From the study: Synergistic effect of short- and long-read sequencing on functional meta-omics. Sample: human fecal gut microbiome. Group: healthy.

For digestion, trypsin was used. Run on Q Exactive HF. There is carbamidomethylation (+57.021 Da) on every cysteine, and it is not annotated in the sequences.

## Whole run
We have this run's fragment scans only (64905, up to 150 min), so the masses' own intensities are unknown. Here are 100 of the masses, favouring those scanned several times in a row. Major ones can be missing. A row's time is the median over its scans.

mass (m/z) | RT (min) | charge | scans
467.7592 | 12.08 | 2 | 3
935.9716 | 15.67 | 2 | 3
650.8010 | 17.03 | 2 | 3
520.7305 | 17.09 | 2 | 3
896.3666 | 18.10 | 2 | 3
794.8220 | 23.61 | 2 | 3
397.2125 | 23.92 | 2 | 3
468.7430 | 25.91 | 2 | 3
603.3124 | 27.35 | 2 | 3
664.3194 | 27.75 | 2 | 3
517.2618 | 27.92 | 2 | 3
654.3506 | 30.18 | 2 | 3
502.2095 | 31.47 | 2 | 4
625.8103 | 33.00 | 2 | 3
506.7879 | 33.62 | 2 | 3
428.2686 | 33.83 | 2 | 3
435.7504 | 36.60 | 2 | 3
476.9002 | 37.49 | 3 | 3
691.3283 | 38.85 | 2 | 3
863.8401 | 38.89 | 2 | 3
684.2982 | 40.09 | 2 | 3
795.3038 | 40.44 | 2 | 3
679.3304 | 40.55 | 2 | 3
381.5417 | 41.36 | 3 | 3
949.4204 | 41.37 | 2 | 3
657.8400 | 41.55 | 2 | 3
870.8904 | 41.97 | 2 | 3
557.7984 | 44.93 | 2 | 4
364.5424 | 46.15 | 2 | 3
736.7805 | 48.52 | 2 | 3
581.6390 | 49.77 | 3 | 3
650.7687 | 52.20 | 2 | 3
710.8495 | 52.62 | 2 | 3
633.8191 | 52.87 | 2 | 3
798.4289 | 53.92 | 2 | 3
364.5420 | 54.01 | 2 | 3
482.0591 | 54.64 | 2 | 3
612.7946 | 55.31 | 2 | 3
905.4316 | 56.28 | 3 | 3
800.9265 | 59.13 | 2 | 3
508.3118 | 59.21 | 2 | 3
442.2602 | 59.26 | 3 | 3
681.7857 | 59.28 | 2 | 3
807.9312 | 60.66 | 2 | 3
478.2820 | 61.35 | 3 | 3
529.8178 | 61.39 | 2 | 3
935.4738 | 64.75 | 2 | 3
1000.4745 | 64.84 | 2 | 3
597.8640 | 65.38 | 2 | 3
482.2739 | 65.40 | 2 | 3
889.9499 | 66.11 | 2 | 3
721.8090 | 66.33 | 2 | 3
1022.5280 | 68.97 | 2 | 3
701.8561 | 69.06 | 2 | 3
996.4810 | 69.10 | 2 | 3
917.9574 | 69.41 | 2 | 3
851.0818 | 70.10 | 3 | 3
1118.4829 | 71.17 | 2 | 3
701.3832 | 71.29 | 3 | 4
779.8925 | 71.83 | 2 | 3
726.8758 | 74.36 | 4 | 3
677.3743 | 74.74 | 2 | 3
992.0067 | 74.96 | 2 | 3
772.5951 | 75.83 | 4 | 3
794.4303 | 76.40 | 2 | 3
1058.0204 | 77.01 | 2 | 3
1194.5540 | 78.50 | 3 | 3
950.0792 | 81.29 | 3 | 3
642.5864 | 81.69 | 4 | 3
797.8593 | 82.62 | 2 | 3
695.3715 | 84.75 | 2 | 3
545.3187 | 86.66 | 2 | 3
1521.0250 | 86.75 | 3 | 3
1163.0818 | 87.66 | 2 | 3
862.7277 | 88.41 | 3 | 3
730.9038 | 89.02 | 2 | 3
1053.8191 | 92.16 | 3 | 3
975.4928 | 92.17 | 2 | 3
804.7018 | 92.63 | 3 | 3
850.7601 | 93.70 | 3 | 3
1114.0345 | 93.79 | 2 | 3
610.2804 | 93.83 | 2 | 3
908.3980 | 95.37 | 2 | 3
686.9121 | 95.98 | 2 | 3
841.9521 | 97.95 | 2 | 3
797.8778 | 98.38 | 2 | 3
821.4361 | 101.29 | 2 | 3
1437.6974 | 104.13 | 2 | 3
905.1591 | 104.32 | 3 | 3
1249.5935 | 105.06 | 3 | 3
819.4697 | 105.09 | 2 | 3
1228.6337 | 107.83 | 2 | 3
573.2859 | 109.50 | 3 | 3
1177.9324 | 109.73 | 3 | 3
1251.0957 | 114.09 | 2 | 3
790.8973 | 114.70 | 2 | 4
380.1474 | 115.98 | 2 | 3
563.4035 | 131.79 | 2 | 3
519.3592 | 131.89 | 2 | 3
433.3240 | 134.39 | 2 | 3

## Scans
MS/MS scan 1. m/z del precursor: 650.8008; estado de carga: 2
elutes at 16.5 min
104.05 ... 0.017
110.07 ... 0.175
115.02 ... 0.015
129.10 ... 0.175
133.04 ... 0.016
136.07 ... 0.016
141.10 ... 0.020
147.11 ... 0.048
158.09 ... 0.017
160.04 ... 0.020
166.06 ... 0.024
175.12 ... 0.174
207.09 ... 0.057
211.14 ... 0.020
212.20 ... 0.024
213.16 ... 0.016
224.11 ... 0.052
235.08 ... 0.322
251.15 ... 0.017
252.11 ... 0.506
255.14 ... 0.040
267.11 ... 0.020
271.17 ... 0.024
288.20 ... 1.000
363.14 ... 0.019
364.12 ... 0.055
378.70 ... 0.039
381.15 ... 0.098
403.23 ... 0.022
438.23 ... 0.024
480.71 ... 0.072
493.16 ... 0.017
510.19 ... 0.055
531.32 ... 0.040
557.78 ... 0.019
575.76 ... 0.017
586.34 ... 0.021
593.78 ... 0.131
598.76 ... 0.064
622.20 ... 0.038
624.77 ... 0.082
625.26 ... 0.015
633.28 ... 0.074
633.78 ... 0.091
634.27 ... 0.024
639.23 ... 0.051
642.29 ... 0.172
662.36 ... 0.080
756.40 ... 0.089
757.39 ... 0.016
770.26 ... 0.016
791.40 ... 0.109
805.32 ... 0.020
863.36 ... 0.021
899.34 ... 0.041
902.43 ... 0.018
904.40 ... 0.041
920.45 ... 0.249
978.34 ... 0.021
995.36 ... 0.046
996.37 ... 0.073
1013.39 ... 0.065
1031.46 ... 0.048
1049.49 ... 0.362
Identified fragments: y1+ = 175.12; y2+ = 288.20; y3+ = 403.23; y4+ = 531.32; y5+ = 662.36; y6+ = 791.40; y7+ = 920.45; y8+ = 1049.49; y9++ = 593.78; b2+ = 252.11; b3+ = 381.15; b4+ = 510.19; b5+ = 639.23; b6+ = 770.26; b8+ = 1013.39; y1-NH3+ = 158.09; y2-NH3+ = 271.17; y7-H2O+ = 902.43; y8-H2O+ = 1031.46; b2-NH3+ = 235.08; b3-H2O+ = 363.14; b3-NH3+ = 364.12; b4-NH3+ = 493.16; b5-NH3+ = 622.20; b8-H2O+ = 995.36; b8-NH3+ = 996.37; a2+ = 224.11; p-NH3++ = 642.29; int HE = 267.11; imm M = 104.05; imm H = 110.07
Best hit: NHEEEMKDLR
Confidence in the match: 99%
Next best: none

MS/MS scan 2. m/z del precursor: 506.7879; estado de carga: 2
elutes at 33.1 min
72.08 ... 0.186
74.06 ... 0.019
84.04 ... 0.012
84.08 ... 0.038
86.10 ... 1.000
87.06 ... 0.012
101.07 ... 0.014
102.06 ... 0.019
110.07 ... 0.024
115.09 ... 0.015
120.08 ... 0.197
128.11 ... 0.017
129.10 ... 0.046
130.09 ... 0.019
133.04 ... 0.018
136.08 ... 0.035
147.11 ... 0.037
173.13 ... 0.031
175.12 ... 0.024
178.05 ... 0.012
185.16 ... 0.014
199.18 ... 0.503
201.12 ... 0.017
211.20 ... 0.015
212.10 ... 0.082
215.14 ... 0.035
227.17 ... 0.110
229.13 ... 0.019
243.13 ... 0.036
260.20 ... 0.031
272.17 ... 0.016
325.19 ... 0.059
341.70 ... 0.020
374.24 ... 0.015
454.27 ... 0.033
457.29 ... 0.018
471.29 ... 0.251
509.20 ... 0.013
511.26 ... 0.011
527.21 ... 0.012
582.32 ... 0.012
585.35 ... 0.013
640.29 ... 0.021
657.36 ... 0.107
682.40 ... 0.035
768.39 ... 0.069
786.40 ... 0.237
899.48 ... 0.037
Identified fragments: y1+ = 147.11; y2+ = 260.20; y3+ = 374.24; y4+ = 471.29; y6+ = 657.36; y7+ = 786.40; y8+ = 899.48; b2+ = 227.17; y1-H2O+ = 129.10; y1-NH3+ = 130.09; y4-NH3+ = 454.27; y5-H2O+ = 582.32; y7-H2O+ = 768.39; a2+ = 199.18; int PN = 212.10; int IE-CO = 215.14; int IE = 243.13; int PNL = 325.19; imm E-H2O = 84.04; imm K-NH3 = 84.08; imm L/I = 86.10; imm N = 87.06; imm E = 102.06
Best hit: IIEGEPNLK
Confidence in the match: 99%
Next best: none

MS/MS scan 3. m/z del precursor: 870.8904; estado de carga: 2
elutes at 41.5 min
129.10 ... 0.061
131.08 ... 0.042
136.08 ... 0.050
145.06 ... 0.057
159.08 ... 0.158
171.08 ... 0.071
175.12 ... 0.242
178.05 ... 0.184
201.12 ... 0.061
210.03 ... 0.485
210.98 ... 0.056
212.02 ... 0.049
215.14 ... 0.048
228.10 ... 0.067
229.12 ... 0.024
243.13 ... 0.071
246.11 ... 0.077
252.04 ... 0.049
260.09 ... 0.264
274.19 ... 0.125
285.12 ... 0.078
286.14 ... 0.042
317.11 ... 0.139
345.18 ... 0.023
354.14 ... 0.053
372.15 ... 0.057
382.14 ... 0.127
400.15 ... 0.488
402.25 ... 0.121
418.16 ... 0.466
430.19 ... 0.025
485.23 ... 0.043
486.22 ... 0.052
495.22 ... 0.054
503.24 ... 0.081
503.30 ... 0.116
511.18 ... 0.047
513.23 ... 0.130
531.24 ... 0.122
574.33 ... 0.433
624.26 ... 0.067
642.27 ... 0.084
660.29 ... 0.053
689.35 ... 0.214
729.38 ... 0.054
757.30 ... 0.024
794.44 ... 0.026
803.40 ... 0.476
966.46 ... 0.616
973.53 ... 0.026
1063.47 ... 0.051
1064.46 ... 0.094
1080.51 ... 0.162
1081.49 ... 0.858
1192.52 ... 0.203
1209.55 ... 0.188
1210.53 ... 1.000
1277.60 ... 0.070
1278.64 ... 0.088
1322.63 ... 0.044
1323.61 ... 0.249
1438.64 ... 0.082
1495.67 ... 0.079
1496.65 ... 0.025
Identified fragments: y1+ = 175.12; y2+ = 274.19; y3+ = 402.25; y4+ = 503.30; y5+ = 574.33; y6+ = 689.35; y7+ = 803.40; y8+ = 966.46; y9+ = 1081.49; y10+ = 1210.53; y11+ = 1323.61; y12+ = 1438.64; y13+ = 1495.67; b2+ = 159.08; b3+ = 246.11; b5+ = 418.16; b6+ = 531.24; b7+ = 660.29; y9-H2O+ = 1063.47; y9-NH3+ = 1064.46; y10-H2O+ = 1192.52; b3-H2O+ = 228.10; b4-H2O+ = 285.12; b5-H2O+ = 400.15; b6-H2O+ = 513.23; b7-H2O+ = 642.27; b8-H2O+ = 757.30; a2+ = 131.08; int GS = 145.06; int DI-CO = 201.12; int IE-CO = 215.14; int DI = 229.12; int IE = 243.13; int SGD = 260.09; int GDI = 286.14; int GSGD = 317.11; imm Y = 136.08
Best hit: TGSGDIEN[+0.9840]YNDATQVR
Confidence in the match: 99%
Next best: none

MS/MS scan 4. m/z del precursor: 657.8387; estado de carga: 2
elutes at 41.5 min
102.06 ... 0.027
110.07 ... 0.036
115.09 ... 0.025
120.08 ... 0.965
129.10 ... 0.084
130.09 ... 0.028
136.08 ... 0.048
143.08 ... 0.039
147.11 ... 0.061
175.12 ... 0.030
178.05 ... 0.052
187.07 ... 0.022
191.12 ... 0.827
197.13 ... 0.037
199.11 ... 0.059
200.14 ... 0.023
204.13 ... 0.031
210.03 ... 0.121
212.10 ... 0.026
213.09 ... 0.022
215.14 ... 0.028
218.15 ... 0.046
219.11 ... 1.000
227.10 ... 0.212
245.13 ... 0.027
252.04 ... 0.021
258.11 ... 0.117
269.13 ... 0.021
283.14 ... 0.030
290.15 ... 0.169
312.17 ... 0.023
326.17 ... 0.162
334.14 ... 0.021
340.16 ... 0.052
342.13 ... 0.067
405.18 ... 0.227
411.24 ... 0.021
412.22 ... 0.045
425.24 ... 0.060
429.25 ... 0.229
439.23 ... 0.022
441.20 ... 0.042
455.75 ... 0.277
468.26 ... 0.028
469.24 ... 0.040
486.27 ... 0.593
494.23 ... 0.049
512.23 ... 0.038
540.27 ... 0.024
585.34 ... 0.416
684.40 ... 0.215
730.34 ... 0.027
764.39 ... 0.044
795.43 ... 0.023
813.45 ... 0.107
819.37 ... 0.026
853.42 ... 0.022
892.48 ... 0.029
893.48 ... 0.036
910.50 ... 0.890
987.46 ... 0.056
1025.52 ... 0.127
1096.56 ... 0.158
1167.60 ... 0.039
Identified fragments: y1+ = 147.11; y2+ = 218.15; y4+ = 429.25; y5+ = 486.27; y6+ = 585.34; y7+ = 684.40; y8+ = 813.45; y9+ = 910.50; y9++ = 455.75; y10+ = 1025.52; y11+ = 1096.56; y12+ = 1167.60; b2+ = 219.11; b3+ = 290.15; b4+ = 405.18; b7+ = 730.34; y1-H2O+ = 129.10; y1-NH3+ = 130.09; y2-H2O+ = 200.14; y4-H2O+ = 411.24; y4-NH3+ = 412.22; y5-NH3+ = 469.24; y8-H2O+ = 795.43; y9-H2O+ = 892.48; a2+ = 191.12; int AA-CO = 115.09; int AA = 143.08; int AD = 187.07; int PE-CO = 199.11; int PN = 212.10; int DP = 213.09; int PE = 227.10; int AAD = 258.11; int GPN = 269.13; int PNA = 283.14; int PEV = 326.17; int GPNA = 340.16; int DPE = 342.13; int PEVV = 425.24; int DPEV = 441.20; imm E = 102.06; imm F = 120.08
Best hit: FAADPEVVGPNAK
Confidence in the match: 99%
Next best: none

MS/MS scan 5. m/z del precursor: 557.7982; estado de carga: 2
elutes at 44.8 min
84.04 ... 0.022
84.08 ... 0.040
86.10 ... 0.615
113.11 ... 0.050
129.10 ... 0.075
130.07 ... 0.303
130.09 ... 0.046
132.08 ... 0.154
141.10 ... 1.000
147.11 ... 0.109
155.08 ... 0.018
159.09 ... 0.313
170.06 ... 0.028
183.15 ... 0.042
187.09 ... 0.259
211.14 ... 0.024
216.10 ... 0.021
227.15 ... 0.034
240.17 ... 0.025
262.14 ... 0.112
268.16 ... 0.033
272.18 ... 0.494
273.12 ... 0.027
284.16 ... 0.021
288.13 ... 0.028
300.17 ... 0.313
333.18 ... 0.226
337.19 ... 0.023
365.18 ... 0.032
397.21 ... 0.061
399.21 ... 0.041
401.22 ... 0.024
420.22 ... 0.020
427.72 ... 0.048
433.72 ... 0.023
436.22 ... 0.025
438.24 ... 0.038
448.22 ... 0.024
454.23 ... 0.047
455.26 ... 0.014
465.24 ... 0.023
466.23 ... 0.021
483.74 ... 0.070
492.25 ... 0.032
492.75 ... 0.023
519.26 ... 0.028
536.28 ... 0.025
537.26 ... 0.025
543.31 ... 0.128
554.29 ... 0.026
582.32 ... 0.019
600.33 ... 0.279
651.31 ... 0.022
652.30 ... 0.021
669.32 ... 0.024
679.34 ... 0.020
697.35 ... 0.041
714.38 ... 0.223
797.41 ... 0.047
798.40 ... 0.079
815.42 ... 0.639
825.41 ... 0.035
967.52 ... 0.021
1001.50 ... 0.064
Identified fragments: y1+ = 147.11; y2+ = 262.14; y3+ = 333.18; y5+ = 543.31; y6+ = 600.33; y7+ = 714.38; y8+ = 815.42; y9+ = 1001.50; b2+ = 300.17; b3+ = 401.22; y1-H2O+ = 129.10; y1-NH3+ = 130.09; y7-NH3+ = 697.35; y8-H2O+ = 797.41; y8-NH3+ = 798.40; y8-H2O++ = 399.21; y9-H2O++ = 492.25; y9-NH3++ = 492.75; a2+ = 272.18; int GP = 155.08; int PI-CO = 183.15; int PI = 211.14; int TN = 216.10; int GPI = 268.16; int TNG = 273.12; int WT = 288.13; int PIAD = 397.21; imm K-NH3 = 84.08; imm L/I = 86.10; imm W = 159.09
Best hit: LWTNGPIADK
Confidence in the match: 99%
Next best: none

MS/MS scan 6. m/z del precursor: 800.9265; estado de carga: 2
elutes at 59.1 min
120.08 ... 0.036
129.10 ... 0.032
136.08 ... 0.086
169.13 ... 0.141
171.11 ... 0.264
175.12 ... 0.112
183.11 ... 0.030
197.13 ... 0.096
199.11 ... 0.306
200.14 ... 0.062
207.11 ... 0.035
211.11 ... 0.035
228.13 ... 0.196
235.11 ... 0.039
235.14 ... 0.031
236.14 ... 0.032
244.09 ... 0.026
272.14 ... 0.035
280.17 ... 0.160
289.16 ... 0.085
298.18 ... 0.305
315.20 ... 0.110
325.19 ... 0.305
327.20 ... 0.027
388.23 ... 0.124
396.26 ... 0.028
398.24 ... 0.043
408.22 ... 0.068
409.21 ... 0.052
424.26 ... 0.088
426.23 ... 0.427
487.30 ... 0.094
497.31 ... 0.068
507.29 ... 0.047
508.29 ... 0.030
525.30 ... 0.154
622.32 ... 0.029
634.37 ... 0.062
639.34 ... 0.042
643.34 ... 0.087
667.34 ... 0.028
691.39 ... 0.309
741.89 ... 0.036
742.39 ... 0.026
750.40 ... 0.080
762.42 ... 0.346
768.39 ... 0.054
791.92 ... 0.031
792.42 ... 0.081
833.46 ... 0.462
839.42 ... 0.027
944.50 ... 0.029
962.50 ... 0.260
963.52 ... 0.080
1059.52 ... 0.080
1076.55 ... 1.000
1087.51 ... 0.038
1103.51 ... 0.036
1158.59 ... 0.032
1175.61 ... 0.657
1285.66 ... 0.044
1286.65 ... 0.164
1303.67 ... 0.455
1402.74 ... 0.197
Identified fragments: y1+ = 175.12; y2+ = 289.16; y3+ = 388.23; y4+ = 487.30; y5+ = 634.37; y6+ = 691.39; y7+ = 762.42; y8+ = 833.46; y9+ = 962.50; y10+ = 1076.55; y11+ = 1175.61; y12+ = 1303.67; y13+ = 1402.74; y14++ = 750.40; b2+ = 199.11; b3+ = 298.18; b4+ = 426.23; b5+ = 525.30; b6+ = 639.34; b7+ = 768.39; b8+ = 839.42; y2-NH3+ = 272.14; y9-H2O+ = 944.50; y10-NH3+ = 1059.52; y11-NH3+ = 1158.59; y12-H2O+ = 1285.66; y12-NH3+ = 1286.65; y12-H2O++ = 643.34; y14-NH3++ = 741.89; b3-H2O+ = 280.17; b4-H2O+ = 408.22; b4-NH3+ = 409.21; b5-H2O+ = 507.29; b6-NH3+ = 622.32; a2+ = 171.11; a4+ = 398.24; a5+ = 497.31; p-H2O++ = 791.92; int PV-CO = 169.13; int PV = 197.13; int VQ-CO = 200.14; int VQ = 228.13; int NE = 244.09; int PVQ = 325.19; int VQV = 327.20; int PVQV = 424.26; int PVQVNE = 667.34; imm F = 120.08
Best hit: TPVQVNEAAGFVVNR
Confidence in the match: 99%
Next best: none

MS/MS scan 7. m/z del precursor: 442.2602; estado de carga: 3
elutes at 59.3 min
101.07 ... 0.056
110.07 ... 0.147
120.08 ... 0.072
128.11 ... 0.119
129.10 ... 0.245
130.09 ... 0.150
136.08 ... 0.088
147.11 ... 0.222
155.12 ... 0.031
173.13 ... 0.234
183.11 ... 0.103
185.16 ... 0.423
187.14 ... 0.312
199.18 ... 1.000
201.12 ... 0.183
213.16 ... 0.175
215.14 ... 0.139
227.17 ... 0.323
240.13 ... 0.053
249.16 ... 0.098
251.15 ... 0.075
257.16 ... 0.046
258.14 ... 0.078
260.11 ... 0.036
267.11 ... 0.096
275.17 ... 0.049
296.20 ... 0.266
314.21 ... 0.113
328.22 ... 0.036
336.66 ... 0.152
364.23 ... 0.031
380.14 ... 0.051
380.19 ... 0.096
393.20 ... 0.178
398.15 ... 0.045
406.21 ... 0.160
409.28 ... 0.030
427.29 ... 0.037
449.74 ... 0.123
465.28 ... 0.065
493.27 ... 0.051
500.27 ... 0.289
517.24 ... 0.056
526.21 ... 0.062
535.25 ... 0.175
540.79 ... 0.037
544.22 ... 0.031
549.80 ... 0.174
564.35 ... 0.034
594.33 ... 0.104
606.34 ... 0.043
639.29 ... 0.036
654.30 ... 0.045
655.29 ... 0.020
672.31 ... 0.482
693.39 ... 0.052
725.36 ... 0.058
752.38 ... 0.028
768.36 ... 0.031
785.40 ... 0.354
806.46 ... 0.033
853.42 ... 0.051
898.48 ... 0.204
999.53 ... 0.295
Identified fragments: y1+ = 147.11; y2+ = 275.17; y3+ = 406.21; y4+ = 535.25; y5+ = 672.31; y5++ = 336.66; y6+ = 785.40; y6++ = 393.20; y7+ = 898.48; y7++ = 449.74; y8+ = 999.53; y8++ = 500.27; y9++ = 549.80; y10++ = 606.34; b2+ = 227.17; b4+ = 427.29; y1-H2O+ = 129.10; y1-NH3+ = 130.09; y2-H2O+ = 257.16; y2-NH3+ = 258.14; y4-H2O+ = 517.24; y5-H2O+ = 654.30; y5-NH3+ = 655.29; y6-NH3+ = 768.36; y9-H2O++ = 540.79; b4-H2O+ = 409.28; a2+ = 199.18; int VT-CO = 173.13; int VT-H2O = 183.11; int LV-CO = 185.16; int TL-CO = 187.14; int VT = 201.12; int LV = 213.16; int TL = 215.14; int LH = 251.15; int MQ = 260.11; int HE = 267.11; int LVT-H2O = 296.20; int LVT = 314.21; int TLL = 328.22; int LLH = 364.23; int HEM-H2O = 380.14; int LHE = 380.19; int HEM = 398.15; int TLLH = 465.28; int LLHE = 493.27; int HEMQ = 526.21; imm Q = 101.07; imm H = 110.07
Best hit: ILVTLLHEMQK
Confidence in the match: 99%
Next best: none

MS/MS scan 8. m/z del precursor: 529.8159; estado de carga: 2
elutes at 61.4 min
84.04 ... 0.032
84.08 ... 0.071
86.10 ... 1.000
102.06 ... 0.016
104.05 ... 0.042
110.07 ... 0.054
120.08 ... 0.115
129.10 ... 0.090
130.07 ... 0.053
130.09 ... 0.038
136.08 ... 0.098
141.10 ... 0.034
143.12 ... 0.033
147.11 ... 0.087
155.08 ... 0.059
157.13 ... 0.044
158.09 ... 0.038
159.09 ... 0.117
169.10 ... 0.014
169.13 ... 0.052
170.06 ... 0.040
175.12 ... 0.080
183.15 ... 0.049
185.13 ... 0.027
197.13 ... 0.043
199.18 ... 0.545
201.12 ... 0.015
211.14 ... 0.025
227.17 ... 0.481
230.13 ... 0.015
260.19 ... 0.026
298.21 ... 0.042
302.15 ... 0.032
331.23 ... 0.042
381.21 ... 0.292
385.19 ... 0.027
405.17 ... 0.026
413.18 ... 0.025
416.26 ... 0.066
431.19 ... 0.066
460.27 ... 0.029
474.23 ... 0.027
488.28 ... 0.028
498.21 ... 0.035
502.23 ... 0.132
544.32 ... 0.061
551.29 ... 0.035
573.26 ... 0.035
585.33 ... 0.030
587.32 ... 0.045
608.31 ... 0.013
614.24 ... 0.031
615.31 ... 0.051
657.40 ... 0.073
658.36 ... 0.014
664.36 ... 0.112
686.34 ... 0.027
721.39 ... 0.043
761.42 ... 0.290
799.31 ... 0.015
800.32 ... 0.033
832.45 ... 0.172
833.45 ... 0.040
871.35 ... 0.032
Identified fragments: y1+ = 147.11; y2+ = 260.19; y3+ = 331.23; y4+ = 460.27; y6+ = 664.36; y7+ = 761.42; y7++ = 381.21; y8+ = 832.45; b2+ = 227.17; b3+ = 298.21; y1-H2O+ = 129.10; y1-NH3+ = 130.09; a2+ = 199.18; int AP-CO = 141.10; int PG = 155.08; int LA-CO = 157.13; int AP = 169.10; int LA = 185.13; int PGF = 302.15; int GFEA = 405.17; int PGFE = 431.19; int PGFEA = 502.23; int PGFEAI = 615.31; imm E-H2O = 84.04; imm K-NH3 = 84.08; imm L/I = 86.10; imm E = 102.06; imm F = 120.08
Best hit: LLAPGFEAIK
Confidence in the match: 99%
Next best: none

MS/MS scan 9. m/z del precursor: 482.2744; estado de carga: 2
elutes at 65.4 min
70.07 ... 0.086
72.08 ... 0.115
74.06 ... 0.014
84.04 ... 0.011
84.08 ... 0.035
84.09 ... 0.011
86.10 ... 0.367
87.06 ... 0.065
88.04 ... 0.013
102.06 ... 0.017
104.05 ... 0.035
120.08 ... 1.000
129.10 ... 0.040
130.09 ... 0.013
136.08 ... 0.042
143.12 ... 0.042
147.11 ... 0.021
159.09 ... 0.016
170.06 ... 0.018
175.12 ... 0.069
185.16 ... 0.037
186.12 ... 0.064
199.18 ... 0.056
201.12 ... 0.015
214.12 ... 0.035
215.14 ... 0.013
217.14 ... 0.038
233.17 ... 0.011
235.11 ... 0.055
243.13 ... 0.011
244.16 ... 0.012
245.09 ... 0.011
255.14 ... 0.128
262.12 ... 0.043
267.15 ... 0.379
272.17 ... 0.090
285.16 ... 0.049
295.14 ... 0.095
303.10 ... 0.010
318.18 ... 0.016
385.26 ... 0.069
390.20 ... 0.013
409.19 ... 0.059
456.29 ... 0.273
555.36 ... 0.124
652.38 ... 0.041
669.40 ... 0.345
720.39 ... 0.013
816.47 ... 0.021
Identified fragments: y1+ = 175.12; y2+ = 272.17; y3+ = 385.26; y4+ = 456.29; y5+ = 555.36; y6+ = 669.40; y7+ = 816.47; b2+ = 295.14; b3+ = 409.19; y2-NH3+ = 255.14; y6-NH3+ = 652.38; a2+ = 267.15; int NV-CO = 186.12; int NV = 214.12; int FN = 262.12; int NVA = 285.16; imm P = 70.07; imm V = 72.08; imm L/I = 86.10; imm N = 87.06; imm F = 120.08
Best hit: FFNVALPR
Confidence in the match: 99%
Next best: none

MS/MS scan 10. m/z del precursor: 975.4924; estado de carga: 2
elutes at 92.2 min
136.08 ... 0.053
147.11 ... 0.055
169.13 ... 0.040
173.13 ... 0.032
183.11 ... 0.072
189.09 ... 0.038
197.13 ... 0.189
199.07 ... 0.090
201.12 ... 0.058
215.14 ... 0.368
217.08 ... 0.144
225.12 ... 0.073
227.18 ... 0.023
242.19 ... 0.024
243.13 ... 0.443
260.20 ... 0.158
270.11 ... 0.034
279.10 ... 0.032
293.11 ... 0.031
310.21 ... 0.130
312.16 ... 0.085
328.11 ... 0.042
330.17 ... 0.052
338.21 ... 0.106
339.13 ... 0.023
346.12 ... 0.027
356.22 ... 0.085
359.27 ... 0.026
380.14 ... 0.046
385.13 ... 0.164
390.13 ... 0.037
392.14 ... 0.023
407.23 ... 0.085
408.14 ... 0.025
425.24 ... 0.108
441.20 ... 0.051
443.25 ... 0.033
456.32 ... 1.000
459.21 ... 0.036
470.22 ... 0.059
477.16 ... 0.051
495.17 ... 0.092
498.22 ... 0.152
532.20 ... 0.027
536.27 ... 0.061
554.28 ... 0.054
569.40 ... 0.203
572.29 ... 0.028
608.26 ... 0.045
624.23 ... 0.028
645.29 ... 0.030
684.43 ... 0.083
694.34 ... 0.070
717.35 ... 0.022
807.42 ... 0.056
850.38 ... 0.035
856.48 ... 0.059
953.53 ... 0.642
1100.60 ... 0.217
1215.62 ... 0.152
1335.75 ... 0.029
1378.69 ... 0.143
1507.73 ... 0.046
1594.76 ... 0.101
Identified fragments: y1+ = 147.11; y2+ = 260.20; y3+ = 359.27; y4+ = 456.32; y5+ = 569.40; y6+ = 684.43; y8+ = 856.48; y9+ = 953.53; y10+ = 1100.60; y11+ = 1215.62; y12+ = 1378.69; y13+ = 1507.73; y14+ = 1594.76; b2+ = 243.13; b3+ = 356.22; b4+ = 443.25; b5+ = 572.29; b7+ = 850.38; y2-H2O+ = 242.19; b2-H2O+ = 225.12; b3-H2O+ = 338.21; b4-H2O+ = 425.24; b5-H2O+ = 554.28; b6-H2O+ = 717.35; a2+ = 215.14; int PV-CO = 169.13; int LS-CO = 173.13; int LS-H2O = 183.11; int SE-CO = 189.09; int PV = 197.13; int SE-H2O = 199.07; int LS = 201.12; int SE = 217.08; int LL = 227.18; int PGD = 270.11; int YD = 279.10; int EY = 293.11; int IPV = 310.21; int LSE-H2O = 312.16; int LSE = 330.17; int SEY = 380.14; int PGDD = 385.13; int EYD-H2O = 390.13; int EYD = 408.14; int DDIP = 441.20; int SEYD = 495.17; int PGDDI = 498.22; imm Y = 136.08
Best hit: ELLSEYDFPGDDIPVIK
Confidence in the match: 99%
Next best: none

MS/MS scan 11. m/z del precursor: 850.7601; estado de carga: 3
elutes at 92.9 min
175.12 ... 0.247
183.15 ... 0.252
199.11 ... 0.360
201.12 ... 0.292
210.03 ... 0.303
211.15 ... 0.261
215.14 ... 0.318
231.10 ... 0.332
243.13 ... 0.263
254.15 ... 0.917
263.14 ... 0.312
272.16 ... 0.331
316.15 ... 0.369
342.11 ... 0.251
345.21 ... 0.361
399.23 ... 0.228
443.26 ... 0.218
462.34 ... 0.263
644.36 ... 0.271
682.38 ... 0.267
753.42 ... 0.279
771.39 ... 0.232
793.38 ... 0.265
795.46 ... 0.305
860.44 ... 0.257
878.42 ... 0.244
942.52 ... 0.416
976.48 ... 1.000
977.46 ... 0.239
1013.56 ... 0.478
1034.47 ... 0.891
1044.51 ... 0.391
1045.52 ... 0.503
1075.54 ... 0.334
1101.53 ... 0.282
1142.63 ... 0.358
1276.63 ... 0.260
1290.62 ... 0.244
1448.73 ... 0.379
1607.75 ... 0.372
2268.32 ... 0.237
Identified fragments: y3+ = 345.21; y6+ = 682.38; y7+ = 795.46; y8+ = 942.52; y9+ = 1013.56; y13+ = 1448.73; y18++ = 976.48; y20++ = 1075.54; b3+ = 272.16; b3-H2O+ = 254.15
Best hit: GITEPTPTFSACFGAAFLSLHPTK
Confidence in the match: 90%
Next best: none

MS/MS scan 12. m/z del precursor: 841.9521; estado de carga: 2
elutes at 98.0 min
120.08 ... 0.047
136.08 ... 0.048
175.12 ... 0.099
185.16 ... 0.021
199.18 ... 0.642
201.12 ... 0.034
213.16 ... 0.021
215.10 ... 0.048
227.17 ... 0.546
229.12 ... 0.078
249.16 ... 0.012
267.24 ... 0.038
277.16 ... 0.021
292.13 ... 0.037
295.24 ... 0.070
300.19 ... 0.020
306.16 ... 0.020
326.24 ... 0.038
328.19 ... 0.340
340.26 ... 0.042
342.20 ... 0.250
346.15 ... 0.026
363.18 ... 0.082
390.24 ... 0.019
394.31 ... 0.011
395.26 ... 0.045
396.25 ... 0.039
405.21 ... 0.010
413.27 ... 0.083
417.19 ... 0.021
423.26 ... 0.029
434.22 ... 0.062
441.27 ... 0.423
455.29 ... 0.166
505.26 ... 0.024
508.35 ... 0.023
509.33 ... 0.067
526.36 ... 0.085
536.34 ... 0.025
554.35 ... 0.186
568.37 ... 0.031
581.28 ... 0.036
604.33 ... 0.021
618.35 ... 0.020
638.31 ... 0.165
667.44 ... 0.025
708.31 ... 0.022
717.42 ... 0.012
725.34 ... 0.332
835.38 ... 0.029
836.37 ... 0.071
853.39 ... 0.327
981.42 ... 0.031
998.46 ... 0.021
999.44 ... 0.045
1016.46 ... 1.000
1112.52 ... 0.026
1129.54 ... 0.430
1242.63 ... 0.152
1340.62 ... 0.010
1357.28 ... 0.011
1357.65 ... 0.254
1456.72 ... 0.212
Identified fragments: y1+ = 175.12; y2+ = 306.16; y3+ = 363.18; y4+ = 434.22; y5+ = 581.28; y6+ = 638.31; y7+ = 725.34; y8+ = 853.39; y9+ = 1016.46; y10+ = 1129.54; y11+ = 1242.63; y12+ = 1357.65; y13+ = 1456.72; b2+ = 227.17; b3+ = 326.24; b4+ = 441.27; b5+ = 554.35; b6+ = 667.44; y3-NH3+ = 346.15; y4-NH3+ = 417.19; y7-NH3+ = 708.31; y8-H2O+ = 835.38; y8-NH3+ = 836.37; y9-H2O+ = 998.46; y9-NH3+ = 999.44; y10-NH3+ = 1112.52; y12-NH3+ = 1340.62; b4-H2O+ = 423.26; b5-H2O+ = 536.34; a2+ = 199.18; a4+ = 413.27; a5+ = 526.36; int IV-CO = 185.16; int DL-CO = 201.12; int IV = 213.16; int VD = 215.10; int DL = 229.12; int IY-CO = 249.16; int IY = 277.16; int YQ = 292.13; int IVD = 328.19; int DLI = 342.20; int LIY = 390.24; int IYQ = 405.21; int DLIY = 505.26; imm F = 120.08; imm Y = 136.08
Best hit: LIVDLIYQSGFAGMR
Confidence in the match: 99%
Next best: none

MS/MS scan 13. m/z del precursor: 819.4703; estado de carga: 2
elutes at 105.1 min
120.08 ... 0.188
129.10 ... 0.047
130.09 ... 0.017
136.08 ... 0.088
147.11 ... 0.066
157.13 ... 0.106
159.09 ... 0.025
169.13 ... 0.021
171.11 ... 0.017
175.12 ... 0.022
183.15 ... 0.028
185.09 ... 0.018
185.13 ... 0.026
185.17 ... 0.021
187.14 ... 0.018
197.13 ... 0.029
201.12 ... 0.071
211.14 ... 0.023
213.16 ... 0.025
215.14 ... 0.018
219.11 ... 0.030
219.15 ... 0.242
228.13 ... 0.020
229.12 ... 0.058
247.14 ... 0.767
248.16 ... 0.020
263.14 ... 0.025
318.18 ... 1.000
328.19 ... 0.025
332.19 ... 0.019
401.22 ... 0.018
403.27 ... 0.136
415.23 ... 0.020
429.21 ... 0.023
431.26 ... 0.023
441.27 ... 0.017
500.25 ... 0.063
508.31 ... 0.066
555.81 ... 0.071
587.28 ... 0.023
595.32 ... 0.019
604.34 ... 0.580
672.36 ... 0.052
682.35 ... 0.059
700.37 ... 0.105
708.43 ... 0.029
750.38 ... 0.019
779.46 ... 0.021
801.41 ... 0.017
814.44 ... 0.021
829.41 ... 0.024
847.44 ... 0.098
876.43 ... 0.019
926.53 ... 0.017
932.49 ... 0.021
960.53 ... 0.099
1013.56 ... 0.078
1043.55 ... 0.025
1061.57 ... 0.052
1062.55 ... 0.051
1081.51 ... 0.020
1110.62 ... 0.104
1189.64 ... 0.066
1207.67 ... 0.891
Identified fragments: y1+ = 147.11; y2+ = 248.16; y4+ = 508.31; y6+ = 708.43; y7+ = 779.46; y8+ = 926.53; y9+ = 1013.56; y10+ = 1110.62; y10++ = 555.81; y11+ = 1207.67; y11++ = 604.34; b2+ = 247.14; b3+ = 318.18; b4+ = 431.26; y1-H2O+ = 129.10; y1-NH3+ = 130.09; a2+ = 219.15; a4+ = 403.27; int AI-CO = 157.13; int IP-CO = 183.15; int PS = 185.09; int AI = 185.13; int LT-CO = 187.14; int LT-H2O = 197.13; int SI = 201.12; int IP = 211.14; int LT = 215.14; int FA = 219.11; int FAI = 332.19; int PPSF = 429.21; int PPSFA = 500.25; int PPSFAS = 587.28; imm F = 120.08
Best hit: VFAIPPSFASIFLTK
Confidence in the match: 99%
Next best: none

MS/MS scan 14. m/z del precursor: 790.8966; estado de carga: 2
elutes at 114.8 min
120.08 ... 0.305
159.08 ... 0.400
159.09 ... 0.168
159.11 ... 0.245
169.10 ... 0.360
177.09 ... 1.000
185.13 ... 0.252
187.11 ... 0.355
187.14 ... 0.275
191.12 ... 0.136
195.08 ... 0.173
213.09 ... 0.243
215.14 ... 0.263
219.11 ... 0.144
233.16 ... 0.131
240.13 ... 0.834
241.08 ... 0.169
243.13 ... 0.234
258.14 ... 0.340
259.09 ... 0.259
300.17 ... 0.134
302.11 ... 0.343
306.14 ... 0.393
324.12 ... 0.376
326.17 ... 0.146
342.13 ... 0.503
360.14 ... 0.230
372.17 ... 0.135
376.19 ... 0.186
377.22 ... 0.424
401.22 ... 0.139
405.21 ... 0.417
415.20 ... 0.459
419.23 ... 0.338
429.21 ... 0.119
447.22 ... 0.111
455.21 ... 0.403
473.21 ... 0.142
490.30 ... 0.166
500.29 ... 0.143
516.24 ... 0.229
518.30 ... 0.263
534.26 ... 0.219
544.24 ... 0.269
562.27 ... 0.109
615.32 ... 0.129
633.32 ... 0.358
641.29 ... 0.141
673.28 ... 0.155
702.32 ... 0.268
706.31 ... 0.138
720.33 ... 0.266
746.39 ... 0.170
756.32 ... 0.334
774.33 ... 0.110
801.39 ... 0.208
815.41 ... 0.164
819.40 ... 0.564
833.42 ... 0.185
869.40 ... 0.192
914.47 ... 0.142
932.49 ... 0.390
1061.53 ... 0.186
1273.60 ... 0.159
Identified fragments: y2+ = 177.09; b2+ = 187.11; b3+ = 258.14; b4+ = 405.21; b5+ = 518.30; b6+ = 633.32; b7+ = 819.40; b8+ = 932.49; b9+ = 1061.53; y2-H2O+ = 159.08; b2-H2O+ = 169.10; b3-H2O+ = 240.13; b5-H2O+ = 500.29; b6-H2O+ = 615.32; b7-H2O+ = 801.39; b8-H2O+ = 914.47; b11-H2O+ = 1273.60; a2+ = 159.11; a4+ = 377.22; a5+ = 490.30; int IA = 185.13; int TI-CO = 187.14; int AF-CO = 191.12; int TI = 215.14; int AF = 219.11; int EE-H2O = 241.08; int IE = 243.13; int EE = 259.09; int WI = 300.17; int DW = 302.11; int SAF = 306.14; int EET-H2O = 342.13; int EET = 360.14; int IEE = 372.17; int FID = 376.19; int IDW = 415.20; int SAFI = 419.23; int AFID = 447.22; imm F = 120.08; imm W = 159.09
Best hit: VSAFIDWIEETIAS
Confidence in the match: 99%
Next best: none

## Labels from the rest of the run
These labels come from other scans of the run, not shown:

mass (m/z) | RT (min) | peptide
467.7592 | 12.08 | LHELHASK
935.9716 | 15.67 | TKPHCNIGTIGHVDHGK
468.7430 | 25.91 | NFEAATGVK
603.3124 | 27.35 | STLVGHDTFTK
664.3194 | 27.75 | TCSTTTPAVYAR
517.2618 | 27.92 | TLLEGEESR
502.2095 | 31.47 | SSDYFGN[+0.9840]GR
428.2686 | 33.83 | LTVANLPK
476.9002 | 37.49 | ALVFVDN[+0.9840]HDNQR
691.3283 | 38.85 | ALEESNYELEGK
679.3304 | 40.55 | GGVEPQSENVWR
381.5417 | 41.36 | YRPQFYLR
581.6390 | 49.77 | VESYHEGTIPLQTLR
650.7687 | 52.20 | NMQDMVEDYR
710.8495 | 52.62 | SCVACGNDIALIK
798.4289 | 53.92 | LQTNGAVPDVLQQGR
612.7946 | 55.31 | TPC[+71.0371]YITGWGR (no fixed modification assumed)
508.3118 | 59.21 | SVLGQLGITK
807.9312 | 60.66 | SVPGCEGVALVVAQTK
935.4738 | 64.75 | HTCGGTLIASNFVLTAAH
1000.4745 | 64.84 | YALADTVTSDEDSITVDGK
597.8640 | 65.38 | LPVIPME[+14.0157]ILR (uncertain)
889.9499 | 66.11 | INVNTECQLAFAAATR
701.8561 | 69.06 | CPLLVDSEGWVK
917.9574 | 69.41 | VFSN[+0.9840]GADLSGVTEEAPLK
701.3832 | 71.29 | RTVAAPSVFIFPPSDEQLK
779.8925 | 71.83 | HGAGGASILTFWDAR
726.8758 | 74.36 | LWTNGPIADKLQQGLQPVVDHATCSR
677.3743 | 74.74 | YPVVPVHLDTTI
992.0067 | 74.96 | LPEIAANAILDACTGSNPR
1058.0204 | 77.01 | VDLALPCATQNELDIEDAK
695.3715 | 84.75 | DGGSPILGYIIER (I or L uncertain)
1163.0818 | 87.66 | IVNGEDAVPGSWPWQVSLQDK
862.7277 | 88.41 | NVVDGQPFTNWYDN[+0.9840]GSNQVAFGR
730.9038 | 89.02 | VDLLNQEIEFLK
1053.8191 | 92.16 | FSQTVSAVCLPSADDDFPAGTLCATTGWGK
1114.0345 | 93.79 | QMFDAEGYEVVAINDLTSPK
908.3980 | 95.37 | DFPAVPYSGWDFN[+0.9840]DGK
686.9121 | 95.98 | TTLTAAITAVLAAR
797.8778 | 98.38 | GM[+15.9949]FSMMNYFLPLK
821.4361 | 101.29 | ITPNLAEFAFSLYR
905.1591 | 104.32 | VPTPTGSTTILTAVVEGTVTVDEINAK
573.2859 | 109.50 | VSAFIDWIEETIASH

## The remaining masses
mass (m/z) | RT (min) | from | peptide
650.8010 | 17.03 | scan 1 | NHEEEMKDLR
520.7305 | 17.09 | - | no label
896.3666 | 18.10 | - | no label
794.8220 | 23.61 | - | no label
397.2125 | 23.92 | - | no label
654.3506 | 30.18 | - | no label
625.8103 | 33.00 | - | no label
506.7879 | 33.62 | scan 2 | IIEGEPNLK
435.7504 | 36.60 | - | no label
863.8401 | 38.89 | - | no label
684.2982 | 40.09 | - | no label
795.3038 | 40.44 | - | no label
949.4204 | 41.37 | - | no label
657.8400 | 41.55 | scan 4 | FAADPEVVGPNAK
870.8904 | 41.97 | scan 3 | TGSGDIEN[+0.9840]YNDATQVR
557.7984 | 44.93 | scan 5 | LWTNGPIADK
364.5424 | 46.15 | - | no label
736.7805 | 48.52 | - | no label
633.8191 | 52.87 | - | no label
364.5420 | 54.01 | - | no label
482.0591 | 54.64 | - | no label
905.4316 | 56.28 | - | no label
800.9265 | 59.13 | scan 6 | TPVQVNEAAGFVVNR
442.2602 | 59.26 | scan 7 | ILVTLLHEMQK
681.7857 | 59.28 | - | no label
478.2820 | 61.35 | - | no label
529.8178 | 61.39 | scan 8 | LLAPGFEAIK
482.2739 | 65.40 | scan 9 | FFNVALPR
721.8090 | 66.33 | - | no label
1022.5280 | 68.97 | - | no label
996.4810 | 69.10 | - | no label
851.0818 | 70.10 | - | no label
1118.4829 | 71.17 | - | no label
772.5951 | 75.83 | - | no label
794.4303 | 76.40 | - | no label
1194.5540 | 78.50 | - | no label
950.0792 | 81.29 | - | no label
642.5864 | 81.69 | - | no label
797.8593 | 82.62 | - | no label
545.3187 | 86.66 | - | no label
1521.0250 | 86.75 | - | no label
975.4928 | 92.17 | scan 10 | ELLSEYDFPGDDIPVIK
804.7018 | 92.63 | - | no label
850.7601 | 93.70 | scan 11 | GITEPTPTFSACFGAAFLSLHPTK
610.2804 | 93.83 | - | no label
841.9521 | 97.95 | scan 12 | LIVDLIYQSGFAGMR
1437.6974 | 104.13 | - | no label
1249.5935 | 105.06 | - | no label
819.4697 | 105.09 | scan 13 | VFAIPPSFASIFLTK
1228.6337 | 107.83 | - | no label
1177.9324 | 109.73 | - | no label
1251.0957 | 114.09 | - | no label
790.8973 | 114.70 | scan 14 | VSAFIDWIEETIAS
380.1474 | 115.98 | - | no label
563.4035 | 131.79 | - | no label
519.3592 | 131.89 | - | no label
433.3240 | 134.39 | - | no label